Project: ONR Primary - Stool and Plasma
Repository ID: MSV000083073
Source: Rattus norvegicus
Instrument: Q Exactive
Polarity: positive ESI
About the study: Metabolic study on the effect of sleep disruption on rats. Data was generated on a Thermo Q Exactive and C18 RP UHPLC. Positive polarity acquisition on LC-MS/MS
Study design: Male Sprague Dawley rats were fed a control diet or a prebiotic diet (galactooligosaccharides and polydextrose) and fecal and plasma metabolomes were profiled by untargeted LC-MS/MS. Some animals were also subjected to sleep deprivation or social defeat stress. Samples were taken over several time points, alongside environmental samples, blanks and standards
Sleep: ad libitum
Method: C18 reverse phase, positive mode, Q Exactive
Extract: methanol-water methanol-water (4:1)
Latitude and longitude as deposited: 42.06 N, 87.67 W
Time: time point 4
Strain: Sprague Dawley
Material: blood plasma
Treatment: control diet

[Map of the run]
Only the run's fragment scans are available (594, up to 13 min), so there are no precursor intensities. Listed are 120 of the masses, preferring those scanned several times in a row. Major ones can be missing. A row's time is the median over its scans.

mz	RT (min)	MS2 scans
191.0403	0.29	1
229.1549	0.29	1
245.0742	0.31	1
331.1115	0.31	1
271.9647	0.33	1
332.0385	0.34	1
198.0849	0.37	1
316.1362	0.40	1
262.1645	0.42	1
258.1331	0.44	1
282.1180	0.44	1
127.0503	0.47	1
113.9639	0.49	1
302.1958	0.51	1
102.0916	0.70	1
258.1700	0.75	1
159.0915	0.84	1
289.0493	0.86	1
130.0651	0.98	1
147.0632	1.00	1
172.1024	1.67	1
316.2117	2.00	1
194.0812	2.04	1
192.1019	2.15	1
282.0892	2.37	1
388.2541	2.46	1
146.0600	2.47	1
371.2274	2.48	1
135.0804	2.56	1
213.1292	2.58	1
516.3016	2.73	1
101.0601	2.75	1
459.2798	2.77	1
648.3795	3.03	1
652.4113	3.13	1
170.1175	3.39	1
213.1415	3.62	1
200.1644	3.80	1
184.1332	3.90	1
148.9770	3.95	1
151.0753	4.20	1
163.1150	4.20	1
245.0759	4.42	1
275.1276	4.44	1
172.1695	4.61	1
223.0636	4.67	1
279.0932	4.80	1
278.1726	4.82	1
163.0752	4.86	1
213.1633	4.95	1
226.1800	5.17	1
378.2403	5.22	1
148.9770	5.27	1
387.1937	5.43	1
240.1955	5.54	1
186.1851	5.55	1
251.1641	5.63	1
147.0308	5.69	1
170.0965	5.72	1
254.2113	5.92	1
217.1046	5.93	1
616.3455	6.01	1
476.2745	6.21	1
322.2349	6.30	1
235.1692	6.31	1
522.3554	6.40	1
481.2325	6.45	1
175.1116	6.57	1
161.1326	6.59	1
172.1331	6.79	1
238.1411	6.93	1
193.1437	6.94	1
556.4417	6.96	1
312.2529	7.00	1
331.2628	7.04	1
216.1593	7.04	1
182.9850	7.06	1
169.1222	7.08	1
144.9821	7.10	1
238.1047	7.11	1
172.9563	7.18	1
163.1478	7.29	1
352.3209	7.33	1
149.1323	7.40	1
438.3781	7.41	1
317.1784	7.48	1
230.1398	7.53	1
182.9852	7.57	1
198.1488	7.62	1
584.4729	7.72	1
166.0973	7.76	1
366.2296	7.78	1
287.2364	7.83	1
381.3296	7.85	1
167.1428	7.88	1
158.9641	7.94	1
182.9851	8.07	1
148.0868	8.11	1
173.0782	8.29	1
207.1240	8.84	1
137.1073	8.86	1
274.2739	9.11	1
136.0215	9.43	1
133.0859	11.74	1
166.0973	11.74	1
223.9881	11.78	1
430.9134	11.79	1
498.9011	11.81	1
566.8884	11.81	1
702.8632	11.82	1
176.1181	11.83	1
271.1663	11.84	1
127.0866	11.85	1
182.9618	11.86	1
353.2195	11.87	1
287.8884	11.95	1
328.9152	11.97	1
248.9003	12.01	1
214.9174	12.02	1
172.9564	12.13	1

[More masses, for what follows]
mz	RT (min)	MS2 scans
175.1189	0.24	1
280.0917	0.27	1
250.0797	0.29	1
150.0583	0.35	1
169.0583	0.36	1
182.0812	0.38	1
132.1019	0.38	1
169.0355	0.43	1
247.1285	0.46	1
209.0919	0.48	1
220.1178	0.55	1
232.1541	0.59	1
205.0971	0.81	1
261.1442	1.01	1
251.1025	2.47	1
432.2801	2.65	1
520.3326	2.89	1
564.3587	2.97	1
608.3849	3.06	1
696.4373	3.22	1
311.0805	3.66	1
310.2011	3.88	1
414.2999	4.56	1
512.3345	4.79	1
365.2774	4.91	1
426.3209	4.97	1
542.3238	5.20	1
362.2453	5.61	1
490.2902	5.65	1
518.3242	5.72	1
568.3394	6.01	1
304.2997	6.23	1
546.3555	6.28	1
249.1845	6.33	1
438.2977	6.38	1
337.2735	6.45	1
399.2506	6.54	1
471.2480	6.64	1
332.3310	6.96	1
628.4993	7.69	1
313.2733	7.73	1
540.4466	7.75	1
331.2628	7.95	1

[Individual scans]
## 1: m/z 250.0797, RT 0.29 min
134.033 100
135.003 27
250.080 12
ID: [M+Na]+ of C9H13N3O4; a weak lead is Deoxycytidine, N=c1ccn(C2CC(O)C(CO)O2)c(O)n1 or something close to it. Confidence 0.56.
Candidates for C9H13N3O4 [M+Na]+, with the chance of each: Deoxycytidine, N=c1ccn(C2CC(O)C(CO)O2)c(O)n1: 49%; none of these: 51%
Peaks: 134.033 C4H5N3NaO+; 250.080 precursor

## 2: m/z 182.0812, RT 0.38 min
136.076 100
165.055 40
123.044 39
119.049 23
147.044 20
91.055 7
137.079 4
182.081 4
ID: C9H11NO3, seen as [M+H]+. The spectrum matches Tyrosine, NC(Cc1ccc(O)cc1)C(=O)O (MSI level 2). Belongs to Organic acids and derivatives / Carboxylic acids and derivatives.
Peaks: 91.055 C7H7+ loss of C2H5NO3; 119.049 C8H7O+ loss of CH5NO2; 123.044 C7H7O2+ loss of C2H5NO; 136.076 C8H10NO+ loss of CH2O2; 147.044 C9H7O2+ loss of H2O + NH3; 165.055 C9H9O3+ loss of NH3; 182.081 precursor

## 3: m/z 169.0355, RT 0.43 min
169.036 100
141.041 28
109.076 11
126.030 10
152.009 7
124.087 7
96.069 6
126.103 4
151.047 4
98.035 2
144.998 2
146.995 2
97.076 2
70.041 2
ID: Likely Uric acid, O=c1[nH]c(=O)c2[nH]c(O)nc2[nH]1 (C5H4N4O3, [M+H]+). Confidence 0.85. Likely class: Imidazopyrimidines.
Candidates for C5H4N4O3 [M+H]+, with the chance of each: Uric acid, O=c1[nH]c(=O)c2[nH]c(O)nc2[nH]1: 85%; 2,4-dihydro-1H-pyrazolo[4,3-d]pyrimidine-3,5,7-trione, O=c1[nH]c(=O)c2[nH][nH]c(=O)c2[nH]1: 4%; none of these: 11%
Peaks: 98.035 C3H4N3O+ loss of C2HNO2; 126.030 C4H4N3O2+ loss of HNCO; 141.041 C4H5N4O2+ loss of CO; 169.036 precursor

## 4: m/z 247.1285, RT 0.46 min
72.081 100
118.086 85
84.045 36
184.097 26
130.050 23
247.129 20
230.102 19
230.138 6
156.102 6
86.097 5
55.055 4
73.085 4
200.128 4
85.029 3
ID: Likely gamma-glutamylvaline, CC(C)C(NC(=O)CCC(N)C(=O)O)C(=O)O (C10H18N2O5, [M+H]+). Confidence 0.70. Likely class: Carboxylic acids and derivatives.
Candidates for C10H18N2O5 [M+H]+, with the chance of each: gamma-glutamylvaline, CC(C)C(NC(=O)CCC(N)C(=O)O)C(=O)O: 70%; 2-amino-5-[[(1S)-1-carboxybutyl]amino]-5-oxopentanoic acid, CCCC(NC(=O)CCC(N)C(=O)O)C(=O)O: 4%; none of these: 26%
Peaks: 55.055 C4H7+; 72.081 C4H10N+ valine immonium; 84.045 C4H6NO+; 86.097 C5H12N+; 118.086 C5H12NO2+; 130.050 C5H8NO3+; 156.102 C8H14NO2+ loss of C2H5NO3; 184.097 C9H14NO3+ loss of CH5NO2; 247.129 precursor

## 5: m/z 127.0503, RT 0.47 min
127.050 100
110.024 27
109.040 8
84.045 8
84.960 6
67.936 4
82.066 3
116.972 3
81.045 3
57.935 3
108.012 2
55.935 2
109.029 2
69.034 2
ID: Likely Thymine, Cc1cnc(O)nc1O (C5H6N2O2, [M+H]+). Confidence 0.81. Likely class: Diazines.
Candidates for C5H6N2O2 [M+H]+, with the chance of each: Thymine, Cc1cnc(O)nc1O: 81%; 5-methyl-1,2-dihydropyridazine-3,4-dione, Cc1c[nH][nH]c(=O)c1=O: 3%; none of these: 16%
Peaks: 69.034 C4H5O+ loss of CH2N2O; 81.045 C4H5N2+ loss of CH2O2; 84.045 C4H6NO+ loss of HNCO; 109.040 C5H5N2O+ loss of H2O; 110.024 C5H4NO2+ loss of NH3; 127.050 precursor

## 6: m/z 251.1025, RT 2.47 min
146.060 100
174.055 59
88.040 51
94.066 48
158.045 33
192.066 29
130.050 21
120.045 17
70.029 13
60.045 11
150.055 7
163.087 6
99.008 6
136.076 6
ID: Level 2: C12H14N2O4 | [M+H]+ | c1(C(=O)CC(NC(C)=O)C(=O)O)ccccc1N.
Peaks: 60.045 C2H6NO+; 70.029 C3H4NO+; 88.040 C3H6NO2+; 94.066 C6H8N+; 99.008 C4H3O3+; 120.045 C7H6NO+; 130.050 C5H8NO3+; 136.076 C8H10NO+; 146.060 C9H8NO+; 150.055 C8H8NO2+; 158.045 C6H8NO4+ loss of C6H7N; 163.087 C9H11N2O+ loss of C3H4O3; 174.055 C10H8NO2+ loss of C2H7NO2; 192.066 C10H10NO3+ loss of C2H5NO

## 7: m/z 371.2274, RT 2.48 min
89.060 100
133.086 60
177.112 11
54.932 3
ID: Best structure, with high confidence: Octaethylene glycol, OCCOCCOCCOCCOCCOCCOCCOCCO (C16H34O9, [M+H]+). Confidence 0.92. Likely class: Organooxygen compounds.
Candidates for C16H34O9 [M+H]+, with the chance of each: Octaethylene glycol, OCCOCCOCCOCCOCCOCCOCCOCCO: 92%; none of these: 8%
Peaks: 89.060 C4H9O2+; 133.086 C6H13O3+; 177.112 C8H17O4+

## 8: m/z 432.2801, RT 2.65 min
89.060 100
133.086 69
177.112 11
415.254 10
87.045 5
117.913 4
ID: Likely Nonaethylene glycol, OCCOCCOCCOCCOCCOCCOCCOCCOCCO (C18H38O10, [M+NH4]+). Confidence 0.88. Likely class: Organooxygen compounds.
Candidates for C18H38O10 [M+NH4]+, with the chance of each: Nonaethylene glycol, OCCOCCOCCOCCOCCOCCOCCOCCOCCO: 88%; none of these: 12%
Peaks: 87.045 C4H7O2+; 89.060 C4H9O2+; 133.086 C6H13O3+; 177.112 C8H17O4+; 415.254 C18H39O10+ loss of NH3

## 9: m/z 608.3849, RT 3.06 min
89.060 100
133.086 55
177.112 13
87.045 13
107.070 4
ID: Level 3: C26H54O14 | [M+NH4]+ | HO-PEG13-OH or isomer | C(COCCOCCOCCOCCOCCOCCOCCOCCOCCO)OCCOCCOCCO.
Peaks: 87.045 C4H7O2+; 89.060 C4H9O2+; 133.086 C6H13O3+; 177.112 C8H17O4+

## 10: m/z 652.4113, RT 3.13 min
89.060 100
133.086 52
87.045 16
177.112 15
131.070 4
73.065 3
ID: C28H58O15, [M+NH4]+: HO-PEG14-OH or an isomer (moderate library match). OCCOCCOCCOCCOCCOCCOCCOCCOCCOCCOCCOCCOCCOCCO.
Peaks: 73.065 C4H9O+; 87.045 C4H7O2+; 89.060 C4H9O2+; 131.070 C6H11O3+; 133.086 C6H13O3+; 177.112 C8H17O4+

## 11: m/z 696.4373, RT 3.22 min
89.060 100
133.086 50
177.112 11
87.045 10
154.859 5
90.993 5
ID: Likely HO-PEG15-OH, OCCOCCOCCOCCOCCOCCOCCOCCOCCOCCOCCOCCOCCOCCOCCO (C30H62O16, [M+NH4]+). Confidence 0.89. Likely class: Organooxygen compounds.
Candidates for C30H62O16 [M+NH4]+, with the chance of each: HO-PEG15-OH, OCCOCCOCCOCCOCCOCCOCCOCCOCCOCCOCCOCCOCCOCCOCCO: 89%; none of these: 11%
Peaks: 87.045 C4H7O2+; 89.060 C4H9O2+; 133.086 C6H13O3+; 177.112 C8H17O4+

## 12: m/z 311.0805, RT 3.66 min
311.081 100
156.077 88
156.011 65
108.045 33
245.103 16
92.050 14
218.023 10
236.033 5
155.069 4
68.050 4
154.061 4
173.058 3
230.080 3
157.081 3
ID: Level 2: Sulfadimethoxine | C12H14N4O4S | [M+H]+ | COc1cc(NS(=O)(=O)c2ccc(N)cc2)nc(OC)n1 Could also be Sulfadoxine (COc1ncnc(NS(=O)(=O)c2ccc(N)cc2)c1OC). Class: Benzenoids > Benzene and substituted derivatives.
Peaks: 92.050 C6H6N+; 108.045 C6H6NO+; 154.061 C6H8N3O2+; 156.011 C6H6NO2S+; 156.077 C6H10N3O2+; 218.023 C6H8N3O4S+ loss of C6H7N; 245.103 C12H13N4O2+ loss of H2O2S; 311.081 precursor

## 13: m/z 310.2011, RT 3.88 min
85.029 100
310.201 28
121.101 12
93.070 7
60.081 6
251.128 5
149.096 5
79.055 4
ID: CAR 10:3, C17H27NO4, [M+H]+; acylcarnitine by its class-specific fragments.
Peaks: 60.081 C3H10N+; 79.055 C6H7+; 85.029 C4H5O2+; 93.070 C7H9+; 121.101 C9H13+; 149.096 C10H13O+; 251.128 C14H19O4+ loss of C3H9N; 310.201 precursor

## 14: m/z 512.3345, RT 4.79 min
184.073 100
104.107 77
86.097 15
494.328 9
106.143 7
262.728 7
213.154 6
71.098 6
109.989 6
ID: A weak lead: LPC 16:0;O, C24H50NO8P, [M+H]+. Confidence 0.97.
Peaks: 86.097 C5H12N+; 104.107 C5H14NO+; 184.073 C5H15NO4P+

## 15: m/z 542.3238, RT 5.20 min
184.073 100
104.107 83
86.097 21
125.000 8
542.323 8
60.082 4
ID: Fragments are those of a lysophosphatidylcholine. Mass fits LPC 20:5, C28H48NO7P, as [M+H]+.
Peaks: 86.097 C5H12N+; 104.107 C5H14NO+; 125.000 C2H6O4P+; 184.073 C5H15NO4P+; 542.323 precursor

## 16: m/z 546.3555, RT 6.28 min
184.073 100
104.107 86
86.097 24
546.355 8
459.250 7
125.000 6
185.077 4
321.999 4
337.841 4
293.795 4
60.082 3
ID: lysophosphatidylcholine; LPC 20:3; C28H52NO7P; [M+H]+.
Peaks: 86.097 C5H12N+; 104.107 C5H14NO+; 125.000 C2H6O4P+; 184.073 C5H15NO4P+; 546.355 precursor

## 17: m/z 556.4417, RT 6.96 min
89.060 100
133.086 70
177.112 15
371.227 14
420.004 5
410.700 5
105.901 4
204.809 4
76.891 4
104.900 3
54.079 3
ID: Likely Octaethylene glycol monododecyl ether, CCCCCCCCCCCCOCCOCCOCCOCCOCCOCCOCCOCCO or a close isomer (C28H58O9, [M+NH4]+). Confidence 0.74. Likely class: Organooxygen compounds.
Peaks: 89.060 C4H9O2+; 133.086 C6H13O3+; 177.112 C8H17O4+

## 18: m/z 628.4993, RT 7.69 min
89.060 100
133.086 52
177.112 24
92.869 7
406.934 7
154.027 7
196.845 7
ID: [M+NH4]+ of C32H66O10; a weak lead is CCCCCCCCCCCCCCOCCOCCOCCOCCOCCOCCOCCOCCOCCO or something close to it. Confidence 0.64.
Peaks: 89.060 C4H9O2+; 133.086 C6H13O3+; 177.112 C8H17O4+

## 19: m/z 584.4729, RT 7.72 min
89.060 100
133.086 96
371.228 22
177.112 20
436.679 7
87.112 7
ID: [M+NH4]+ of C30H62O9; a weak lead is CCCCCCCCCCCCCCOCCOCCOCCOCCOCCOCCOCCOCCO or something close to it. Confidence 0.60. Likely class: Organooxygen compounds.
Peaks: 89.060 C4H9O2+; 133.086 C6H13O3+; 177.112 C8H17O4+; 371.228 C16H35O9+

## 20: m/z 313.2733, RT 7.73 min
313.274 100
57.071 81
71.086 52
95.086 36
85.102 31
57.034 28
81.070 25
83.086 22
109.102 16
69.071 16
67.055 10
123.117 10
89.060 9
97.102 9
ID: [M+H-H2O]+ of MG 16:0, C19H38O4. Confidence 0.92.
Peaks: 57.034 C3H5O+; 57.071 C4H9+; 67.055 C5H7+; 69.071 C5H9+; 71.086 C5H11+; 81.070 C6H9+; 83.086 C6H11+; 85.102 C6H13+; 95.086 C7H11+; 97.102 C7H13+; 109.102 C8H13+; 123.117 C9H15+; 313.274 precursor

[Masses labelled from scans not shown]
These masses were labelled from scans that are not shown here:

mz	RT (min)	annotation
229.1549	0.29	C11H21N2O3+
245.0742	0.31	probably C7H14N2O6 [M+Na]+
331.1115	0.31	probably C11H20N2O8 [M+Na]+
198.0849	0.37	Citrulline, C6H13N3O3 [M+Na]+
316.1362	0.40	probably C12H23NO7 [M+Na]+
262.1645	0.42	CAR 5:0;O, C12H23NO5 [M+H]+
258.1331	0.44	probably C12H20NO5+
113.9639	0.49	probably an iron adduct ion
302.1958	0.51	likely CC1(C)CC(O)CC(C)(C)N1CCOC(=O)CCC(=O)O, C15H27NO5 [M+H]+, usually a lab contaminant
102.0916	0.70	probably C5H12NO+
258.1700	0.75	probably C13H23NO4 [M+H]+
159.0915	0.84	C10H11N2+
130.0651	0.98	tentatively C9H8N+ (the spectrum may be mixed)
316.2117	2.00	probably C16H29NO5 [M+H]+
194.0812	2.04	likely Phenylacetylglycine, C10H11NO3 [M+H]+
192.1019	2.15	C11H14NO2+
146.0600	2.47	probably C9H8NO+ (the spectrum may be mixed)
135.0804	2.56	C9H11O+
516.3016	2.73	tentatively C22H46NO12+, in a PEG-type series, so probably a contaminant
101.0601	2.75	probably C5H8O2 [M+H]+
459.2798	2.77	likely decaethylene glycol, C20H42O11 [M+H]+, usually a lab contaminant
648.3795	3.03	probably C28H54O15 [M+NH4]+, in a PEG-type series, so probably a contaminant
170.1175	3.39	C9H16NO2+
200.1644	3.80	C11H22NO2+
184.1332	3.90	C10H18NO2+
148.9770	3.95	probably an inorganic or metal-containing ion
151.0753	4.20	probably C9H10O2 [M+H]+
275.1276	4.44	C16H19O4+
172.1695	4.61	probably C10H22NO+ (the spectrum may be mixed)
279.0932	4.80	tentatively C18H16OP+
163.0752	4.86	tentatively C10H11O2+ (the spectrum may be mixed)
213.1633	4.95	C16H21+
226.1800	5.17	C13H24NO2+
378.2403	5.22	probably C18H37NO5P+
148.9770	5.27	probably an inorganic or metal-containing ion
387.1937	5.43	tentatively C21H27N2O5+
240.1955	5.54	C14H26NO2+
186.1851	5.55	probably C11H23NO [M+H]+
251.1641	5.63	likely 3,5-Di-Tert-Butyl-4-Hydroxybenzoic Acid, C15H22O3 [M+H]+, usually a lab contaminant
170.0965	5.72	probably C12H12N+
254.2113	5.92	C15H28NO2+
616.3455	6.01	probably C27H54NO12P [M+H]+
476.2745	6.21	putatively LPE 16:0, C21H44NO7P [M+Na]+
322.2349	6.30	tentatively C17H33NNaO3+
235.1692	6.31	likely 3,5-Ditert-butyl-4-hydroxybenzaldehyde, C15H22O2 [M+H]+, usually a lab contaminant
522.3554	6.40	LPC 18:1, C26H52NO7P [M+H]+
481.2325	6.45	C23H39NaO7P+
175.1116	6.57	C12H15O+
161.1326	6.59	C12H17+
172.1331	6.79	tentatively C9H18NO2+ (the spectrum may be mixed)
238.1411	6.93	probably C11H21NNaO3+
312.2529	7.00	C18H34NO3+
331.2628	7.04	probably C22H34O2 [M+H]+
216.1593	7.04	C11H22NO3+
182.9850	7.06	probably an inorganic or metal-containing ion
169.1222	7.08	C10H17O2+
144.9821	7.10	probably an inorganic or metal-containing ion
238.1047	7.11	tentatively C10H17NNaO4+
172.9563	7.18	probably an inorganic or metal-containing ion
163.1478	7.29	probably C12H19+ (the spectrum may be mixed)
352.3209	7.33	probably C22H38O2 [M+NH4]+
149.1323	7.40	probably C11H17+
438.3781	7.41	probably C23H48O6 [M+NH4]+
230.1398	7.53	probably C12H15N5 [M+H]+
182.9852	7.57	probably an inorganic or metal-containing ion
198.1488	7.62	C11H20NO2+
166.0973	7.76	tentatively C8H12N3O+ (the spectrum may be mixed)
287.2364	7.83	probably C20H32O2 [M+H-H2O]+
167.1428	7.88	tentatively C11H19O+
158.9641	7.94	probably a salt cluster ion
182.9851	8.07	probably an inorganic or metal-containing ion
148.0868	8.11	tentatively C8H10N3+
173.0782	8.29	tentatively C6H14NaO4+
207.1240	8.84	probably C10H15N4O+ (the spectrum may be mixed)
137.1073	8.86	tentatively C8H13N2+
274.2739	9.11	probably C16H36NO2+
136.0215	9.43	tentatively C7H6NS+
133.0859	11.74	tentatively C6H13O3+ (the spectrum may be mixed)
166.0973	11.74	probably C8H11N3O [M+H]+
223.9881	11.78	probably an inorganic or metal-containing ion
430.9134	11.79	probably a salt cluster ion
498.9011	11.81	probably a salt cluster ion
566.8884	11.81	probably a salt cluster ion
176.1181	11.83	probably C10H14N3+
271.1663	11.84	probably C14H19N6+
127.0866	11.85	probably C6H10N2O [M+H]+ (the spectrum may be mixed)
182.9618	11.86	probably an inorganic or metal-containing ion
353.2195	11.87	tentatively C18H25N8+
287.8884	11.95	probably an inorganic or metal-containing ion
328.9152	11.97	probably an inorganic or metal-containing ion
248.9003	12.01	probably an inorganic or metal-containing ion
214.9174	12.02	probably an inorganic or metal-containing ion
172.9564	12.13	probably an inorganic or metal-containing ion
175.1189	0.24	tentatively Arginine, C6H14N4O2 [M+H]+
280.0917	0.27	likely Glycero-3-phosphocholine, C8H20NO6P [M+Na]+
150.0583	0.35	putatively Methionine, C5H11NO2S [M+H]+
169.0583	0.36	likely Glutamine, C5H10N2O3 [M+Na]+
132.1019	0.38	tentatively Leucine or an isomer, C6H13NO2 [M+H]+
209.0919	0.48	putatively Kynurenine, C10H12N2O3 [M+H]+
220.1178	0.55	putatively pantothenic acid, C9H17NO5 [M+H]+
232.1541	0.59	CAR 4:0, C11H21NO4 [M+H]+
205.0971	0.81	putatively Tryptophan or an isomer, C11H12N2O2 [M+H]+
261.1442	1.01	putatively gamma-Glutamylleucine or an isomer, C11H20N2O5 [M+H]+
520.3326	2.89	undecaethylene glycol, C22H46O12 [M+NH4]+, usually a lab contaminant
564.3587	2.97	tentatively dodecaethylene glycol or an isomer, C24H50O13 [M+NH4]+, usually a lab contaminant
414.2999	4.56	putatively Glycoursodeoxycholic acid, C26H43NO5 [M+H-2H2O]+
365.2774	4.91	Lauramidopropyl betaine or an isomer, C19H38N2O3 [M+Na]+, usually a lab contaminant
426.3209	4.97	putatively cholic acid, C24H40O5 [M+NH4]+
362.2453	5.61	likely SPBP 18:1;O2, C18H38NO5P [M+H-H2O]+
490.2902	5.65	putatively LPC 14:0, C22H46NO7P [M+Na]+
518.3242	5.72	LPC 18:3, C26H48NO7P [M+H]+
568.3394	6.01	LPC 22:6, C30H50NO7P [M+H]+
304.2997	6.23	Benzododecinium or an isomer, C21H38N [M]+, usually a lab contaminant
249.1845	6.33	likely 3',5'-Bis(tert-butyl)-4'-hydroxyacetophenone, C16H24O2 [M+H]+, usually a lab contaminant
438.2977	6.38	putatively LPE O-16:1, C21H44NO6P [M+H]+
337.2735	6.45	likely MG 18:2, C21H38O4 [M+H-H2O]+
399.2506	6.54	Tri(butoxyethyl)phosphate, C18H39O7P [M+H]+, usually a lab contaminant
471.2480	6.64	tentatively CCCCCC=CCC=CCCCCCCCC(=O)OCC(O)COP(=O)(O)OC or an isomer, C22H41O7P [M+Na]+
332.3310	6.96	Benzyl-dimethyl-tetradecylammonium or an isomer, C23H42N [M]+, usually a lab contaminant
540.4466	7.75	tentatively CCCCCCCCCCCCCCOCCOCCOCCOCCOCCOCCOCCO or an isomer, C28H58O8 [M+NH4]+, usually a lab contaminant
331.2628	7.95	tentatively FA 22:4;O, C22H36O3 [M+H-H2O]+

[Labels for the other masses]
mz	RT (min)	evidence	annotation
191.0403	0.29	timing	probably [M+2Na-H]+ of the molecule that gives 169.0583 (likely Glutamine)
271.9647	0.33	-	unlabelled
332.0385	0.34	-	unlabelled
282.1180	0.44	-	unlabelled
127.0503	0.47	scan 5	likely Thymine, C5H6N2O2 [M+H]+
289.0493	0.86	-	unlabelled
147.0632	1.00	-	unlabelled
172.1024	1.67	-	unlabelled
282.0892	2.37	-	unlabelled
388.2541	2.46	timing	probably [M+NH4]+ of the molecule that gives 371.2274 (Octaethylene glycol), usually a lab contaminant
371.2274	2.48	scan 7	Octaethylene glycol, C16H34O9 [M+H]+, usually a lab contaminant
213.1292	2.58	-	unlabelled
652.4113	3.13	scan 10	tentatively HO-PEG14-OH or an isomer, C28H58O15 [M+NH4]+, usually a lab contaminant
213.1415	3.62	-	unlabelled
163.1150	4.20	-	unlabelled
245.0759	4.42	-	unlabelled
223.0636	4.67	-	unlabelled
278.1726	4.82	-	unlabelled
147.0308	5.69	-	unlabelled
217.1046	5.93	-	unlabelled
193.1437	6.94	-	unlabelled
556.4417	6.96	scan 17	likely Octaethylene glycol monododecyl ether or an isomer, C28H58O9 [M+NH4]+, usually a lab contaminant
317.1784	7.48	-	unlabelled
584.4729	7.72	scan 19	tentatively CCCCCCCCCCCCCCOCCOCCOCCOCCOCCOCCOCCOCCO or an isomer, C30H62O9 [M+NH4]+, usually a lab contaminant
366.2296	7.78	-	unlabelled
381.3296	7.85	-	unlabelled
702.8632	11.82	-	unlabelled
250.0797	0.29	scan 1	tentatively Deoxycytidine or an isomer, C9H13N3O4 [M+Na]+
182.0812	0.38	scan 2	putatively Tyrosine, C9H11NO3 [M+H]+
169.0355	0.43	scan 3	likely Uric acid, C5H4N4O3 [M+H]+
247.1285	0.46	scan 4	likely gamma-glutamylvaline, C10H18N2O5 [M+H]+
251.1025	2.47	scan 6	putatively CC(=O)NC(CC(=O)c1ccccc1N)C(=O)O, C12H14N2O4 [M+H]+
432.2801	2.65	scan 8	likely Nonaethylene glycol, C18H38O10 [M+NH4]+, usually a lab contaminant
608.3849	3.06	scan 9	tentatively HO-PEG13-OH or an isomer, C26H54O14 [M+NH4]+, usually a lab contaminant
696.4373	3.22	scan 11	likely HO-PEG15-OH, C30H62O16 [M+NH4]+, usually a lab contaminant
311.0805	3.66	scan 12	putatively Sulfadimethoxine or an isomer, C12H14N4O4S [M+H]+, often an added standard
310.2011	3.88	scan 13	CAR 10:3, C17H27NO4 [M+H]+
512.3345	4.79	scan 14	tentatively LPC 16:0;O, C24H50NO8P [M+H]+
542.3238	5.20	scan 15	LPC 20:5, C28H48NO7P [M+H]+
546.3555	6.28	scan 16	LPC 20:3, C28H52NO7P [M+H]+
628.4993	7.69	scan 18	tentatively CCCCCCCCCCCCCCOCCOCCOCCOCCOCCOCCOCCOCCOCCO or an isomer, C32H66O10 [M+NH4]+, usually a lab contaminant
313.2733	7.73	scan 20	MG 16:0, C19H38O4 [M+H-H2O]+

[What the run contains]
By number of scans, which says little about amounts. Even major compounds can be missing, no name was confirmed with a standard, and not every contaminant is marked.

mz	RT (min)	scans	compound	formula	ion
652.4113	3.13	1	tentatively HO-PEG14-OH or an isomer, usually a lab contaminant	C28H58O15	[M+NH4]+
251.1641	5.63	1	likely 3,5-Di-Tert-Butyl-4-Hydroxybenzoic Acid, usually a lab contaminant	C15H22O3	[M+H]+
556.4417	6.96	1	likely Octaethylene glycol monododecyl ether or an isomer, usually a lab contaminant	C28H58O9	[M+NH4]+
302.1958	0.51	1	likely CC1(C)CC(O)CC(C)(C)N1CCOC(=O)CCC(=O)O, usually a lab contaminant	C15H27NO5	[M+H]+
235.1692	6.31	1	likely 3,5-Ditert-butyl-4-hydroxybenzaldehyde, usually a lab contaminant	C15H22O2	[M+H]+
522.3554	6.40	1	LPC 18:1	C26H52NO7P	[M+H]+
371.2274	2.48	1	Octaethylene glycol, usually a lab contaminant	C16H34O9	[M+H]+
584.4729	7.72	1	tentatively CCCCCCCCCCCCCCOCCOCCOCCOCCOCCOCCOCCOCCO or an isomer, usually a lab contaminant	C30H62O9	[M+NH4]+
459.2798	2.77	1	likely decaethylene glycol, usually a lab contaminant	C20H42O11	[M+H]+
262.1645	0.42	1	CAR 5:0;O	C12H23NO5	[M+H]+
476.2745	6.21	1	putatively LPE 16:0	C21H44NO7P	[M+Na]+
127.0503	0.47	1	likely Thymine	C5H6N2O2	[M+H]+
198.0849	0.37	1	Citrulline	C6H13N3O3	[M+Na]+
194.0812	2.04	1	likely Phenylacetylglycine	C10H11NO3	[M+H]+
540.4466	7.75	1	tentatively CCCCCCCCCCCCCCOCCOCCOCCOCCOCCOCCOCCO or an isomer, usually a lab contaminant	C28H58O8	[M+NH4]+
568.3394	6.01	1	LPC 22:6	C30H50NO7P	[M+H]+
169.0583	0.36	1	likely Glutamine	C5H10N2O3	[M+Na]+
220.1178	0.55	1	putatively pantothenic acid	C9H17NO5	[M+H]+
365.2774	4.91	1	Lauramidopropyl betaine or an isomer, usually a lab contaminant	C19H38N2O3	[M+Na]+
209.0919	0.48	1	putatively Kynurenine	C10H12N2O3	[M+H]+
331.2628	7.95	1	tentatively FA 22:4;O	C22H36O3	[M+H-H2O]+
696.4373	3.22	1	likely HO-PEG15-OH, usually a lab contaminant	C30H62O16	[M+NH4]+
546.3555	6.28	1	LPC 20:3	C28H52NO7P	[M+H]+
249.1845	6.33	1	likely 3',5'-Bis(tert-butyl)-4'-hydroxyacetophenone, usually a lab contaminant	C16H24O2	[M+H]+
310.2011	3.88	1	CAR 10:3	C17H27NO4	[M+H]+
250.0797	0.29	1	tentatively Deoxycytidine or an isomer	C9H13N3O4	[M+Na]+
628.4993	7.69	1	tentatively CCCCCCCCCCCCCCOCCOCCOCCOCCOCCOCCOCCOCCOCCO or an isomer, usually a lab contaminant	C32H66O10	[M+NH4]+
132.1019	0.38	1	tentatively Leucine or an isomer	C6H13NO2	[M+H]+
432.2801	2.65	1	likely Nonaethylene glycol, usually a lab contaminant	C18H38O10	[M+NH4]+
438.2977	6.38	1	putatively LPE O-16:1	C21H44NO6P	[M+H]+
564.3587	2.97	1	tentatively dodecaethylene glycol or an isomer, usually a lab contaminant	C24H50O13	[M+NH4]+
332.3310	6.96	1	Benzyl-dimethyl-tetradecylammonium or an isomer, usually a lab contaminant	C23H42N	[M]+
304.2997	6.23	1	Benzododecinium or an isomer, usually a lab contaminant	C21H38N	[M]+
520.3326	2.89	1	undecaethylene glycol, usually a lab contaminant	C22H46O12	[M+NH4]+
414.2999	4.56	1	putatively Glycoursodeoxycholic acid	C26H43NO5	[M+H-2H2O]+
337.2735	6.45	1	likely MG 18:2	C21H38O4	[M+H-H2O]+
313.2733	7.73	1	MG 16:0	C19H38O4	[M+H-H2O]+
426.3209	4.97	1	putatively cholic acid	C24H40O5	[M+NH4]+
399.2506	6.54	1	Tri(butoxyethyl)phosphate, usually a lab contaminant	C18H39O7P	[M+H]+
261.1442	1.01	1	putatively gamma-Glutamylleucine or an isomer	C11H20N2O5	[M+H]+
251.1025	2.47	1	putatively CC(=O)NC(CC(=O)c1ccccc1N)C(=O)O	C12H14N2O4	[M+H]+
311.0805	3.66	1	putatively Sulfadimethoxine or an isomer, often an added standard	C12H14N4O4S	[M+H]+
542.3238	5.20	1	LPC 20:5	C28H48NO7P	[M+H]+
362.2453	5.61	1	likely SPBP 18:1;O2	C18H38NO5P	[M+H-H2O]+
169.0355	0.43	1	likely Uric acid	C5H4N4O3	[M+H]+
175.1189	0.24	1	tentatively Arginine	C6H14N4O2	[M+H]+
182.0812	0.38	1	putatively Tyrosine	C9H11NO3	[M+H]+
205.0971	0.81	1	putatively Tryptophan or an isomer	C11H12N2O2	[M+H]+
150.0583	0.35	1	putatively Methionine	C5H11NO2S	[M+H]+
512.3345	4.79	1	tentatively LPC 16:0;O	C24H50NO8P	[M+H]+
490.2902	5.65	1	putatively LPC 14:0	C22H46NO7P	[M+Na]+
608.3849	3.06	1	tentatively HO-PEG13-OH or an isomer, usually a lab contaminant	C26H54O14	[M+NH4]+
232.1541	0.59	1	CAR 4:0	C11H21NO4	[M+H]+
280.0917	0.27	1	likely Glycero-3-phosphocholine	C8H20NO6P	[M+Na]+
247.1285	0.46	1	likely gamma-glutamylvaline	C10H18N2O5	[M+H]+
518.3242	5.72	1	LPC 18:3	C26H48NO7P	[M+H]+
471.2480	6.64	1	tentatively CCCCCC=CCC=CCCCCCCCC(=O)OCC(O)COP(=O)(O)OC or an isomer	C22H41O7P	[M+Na]+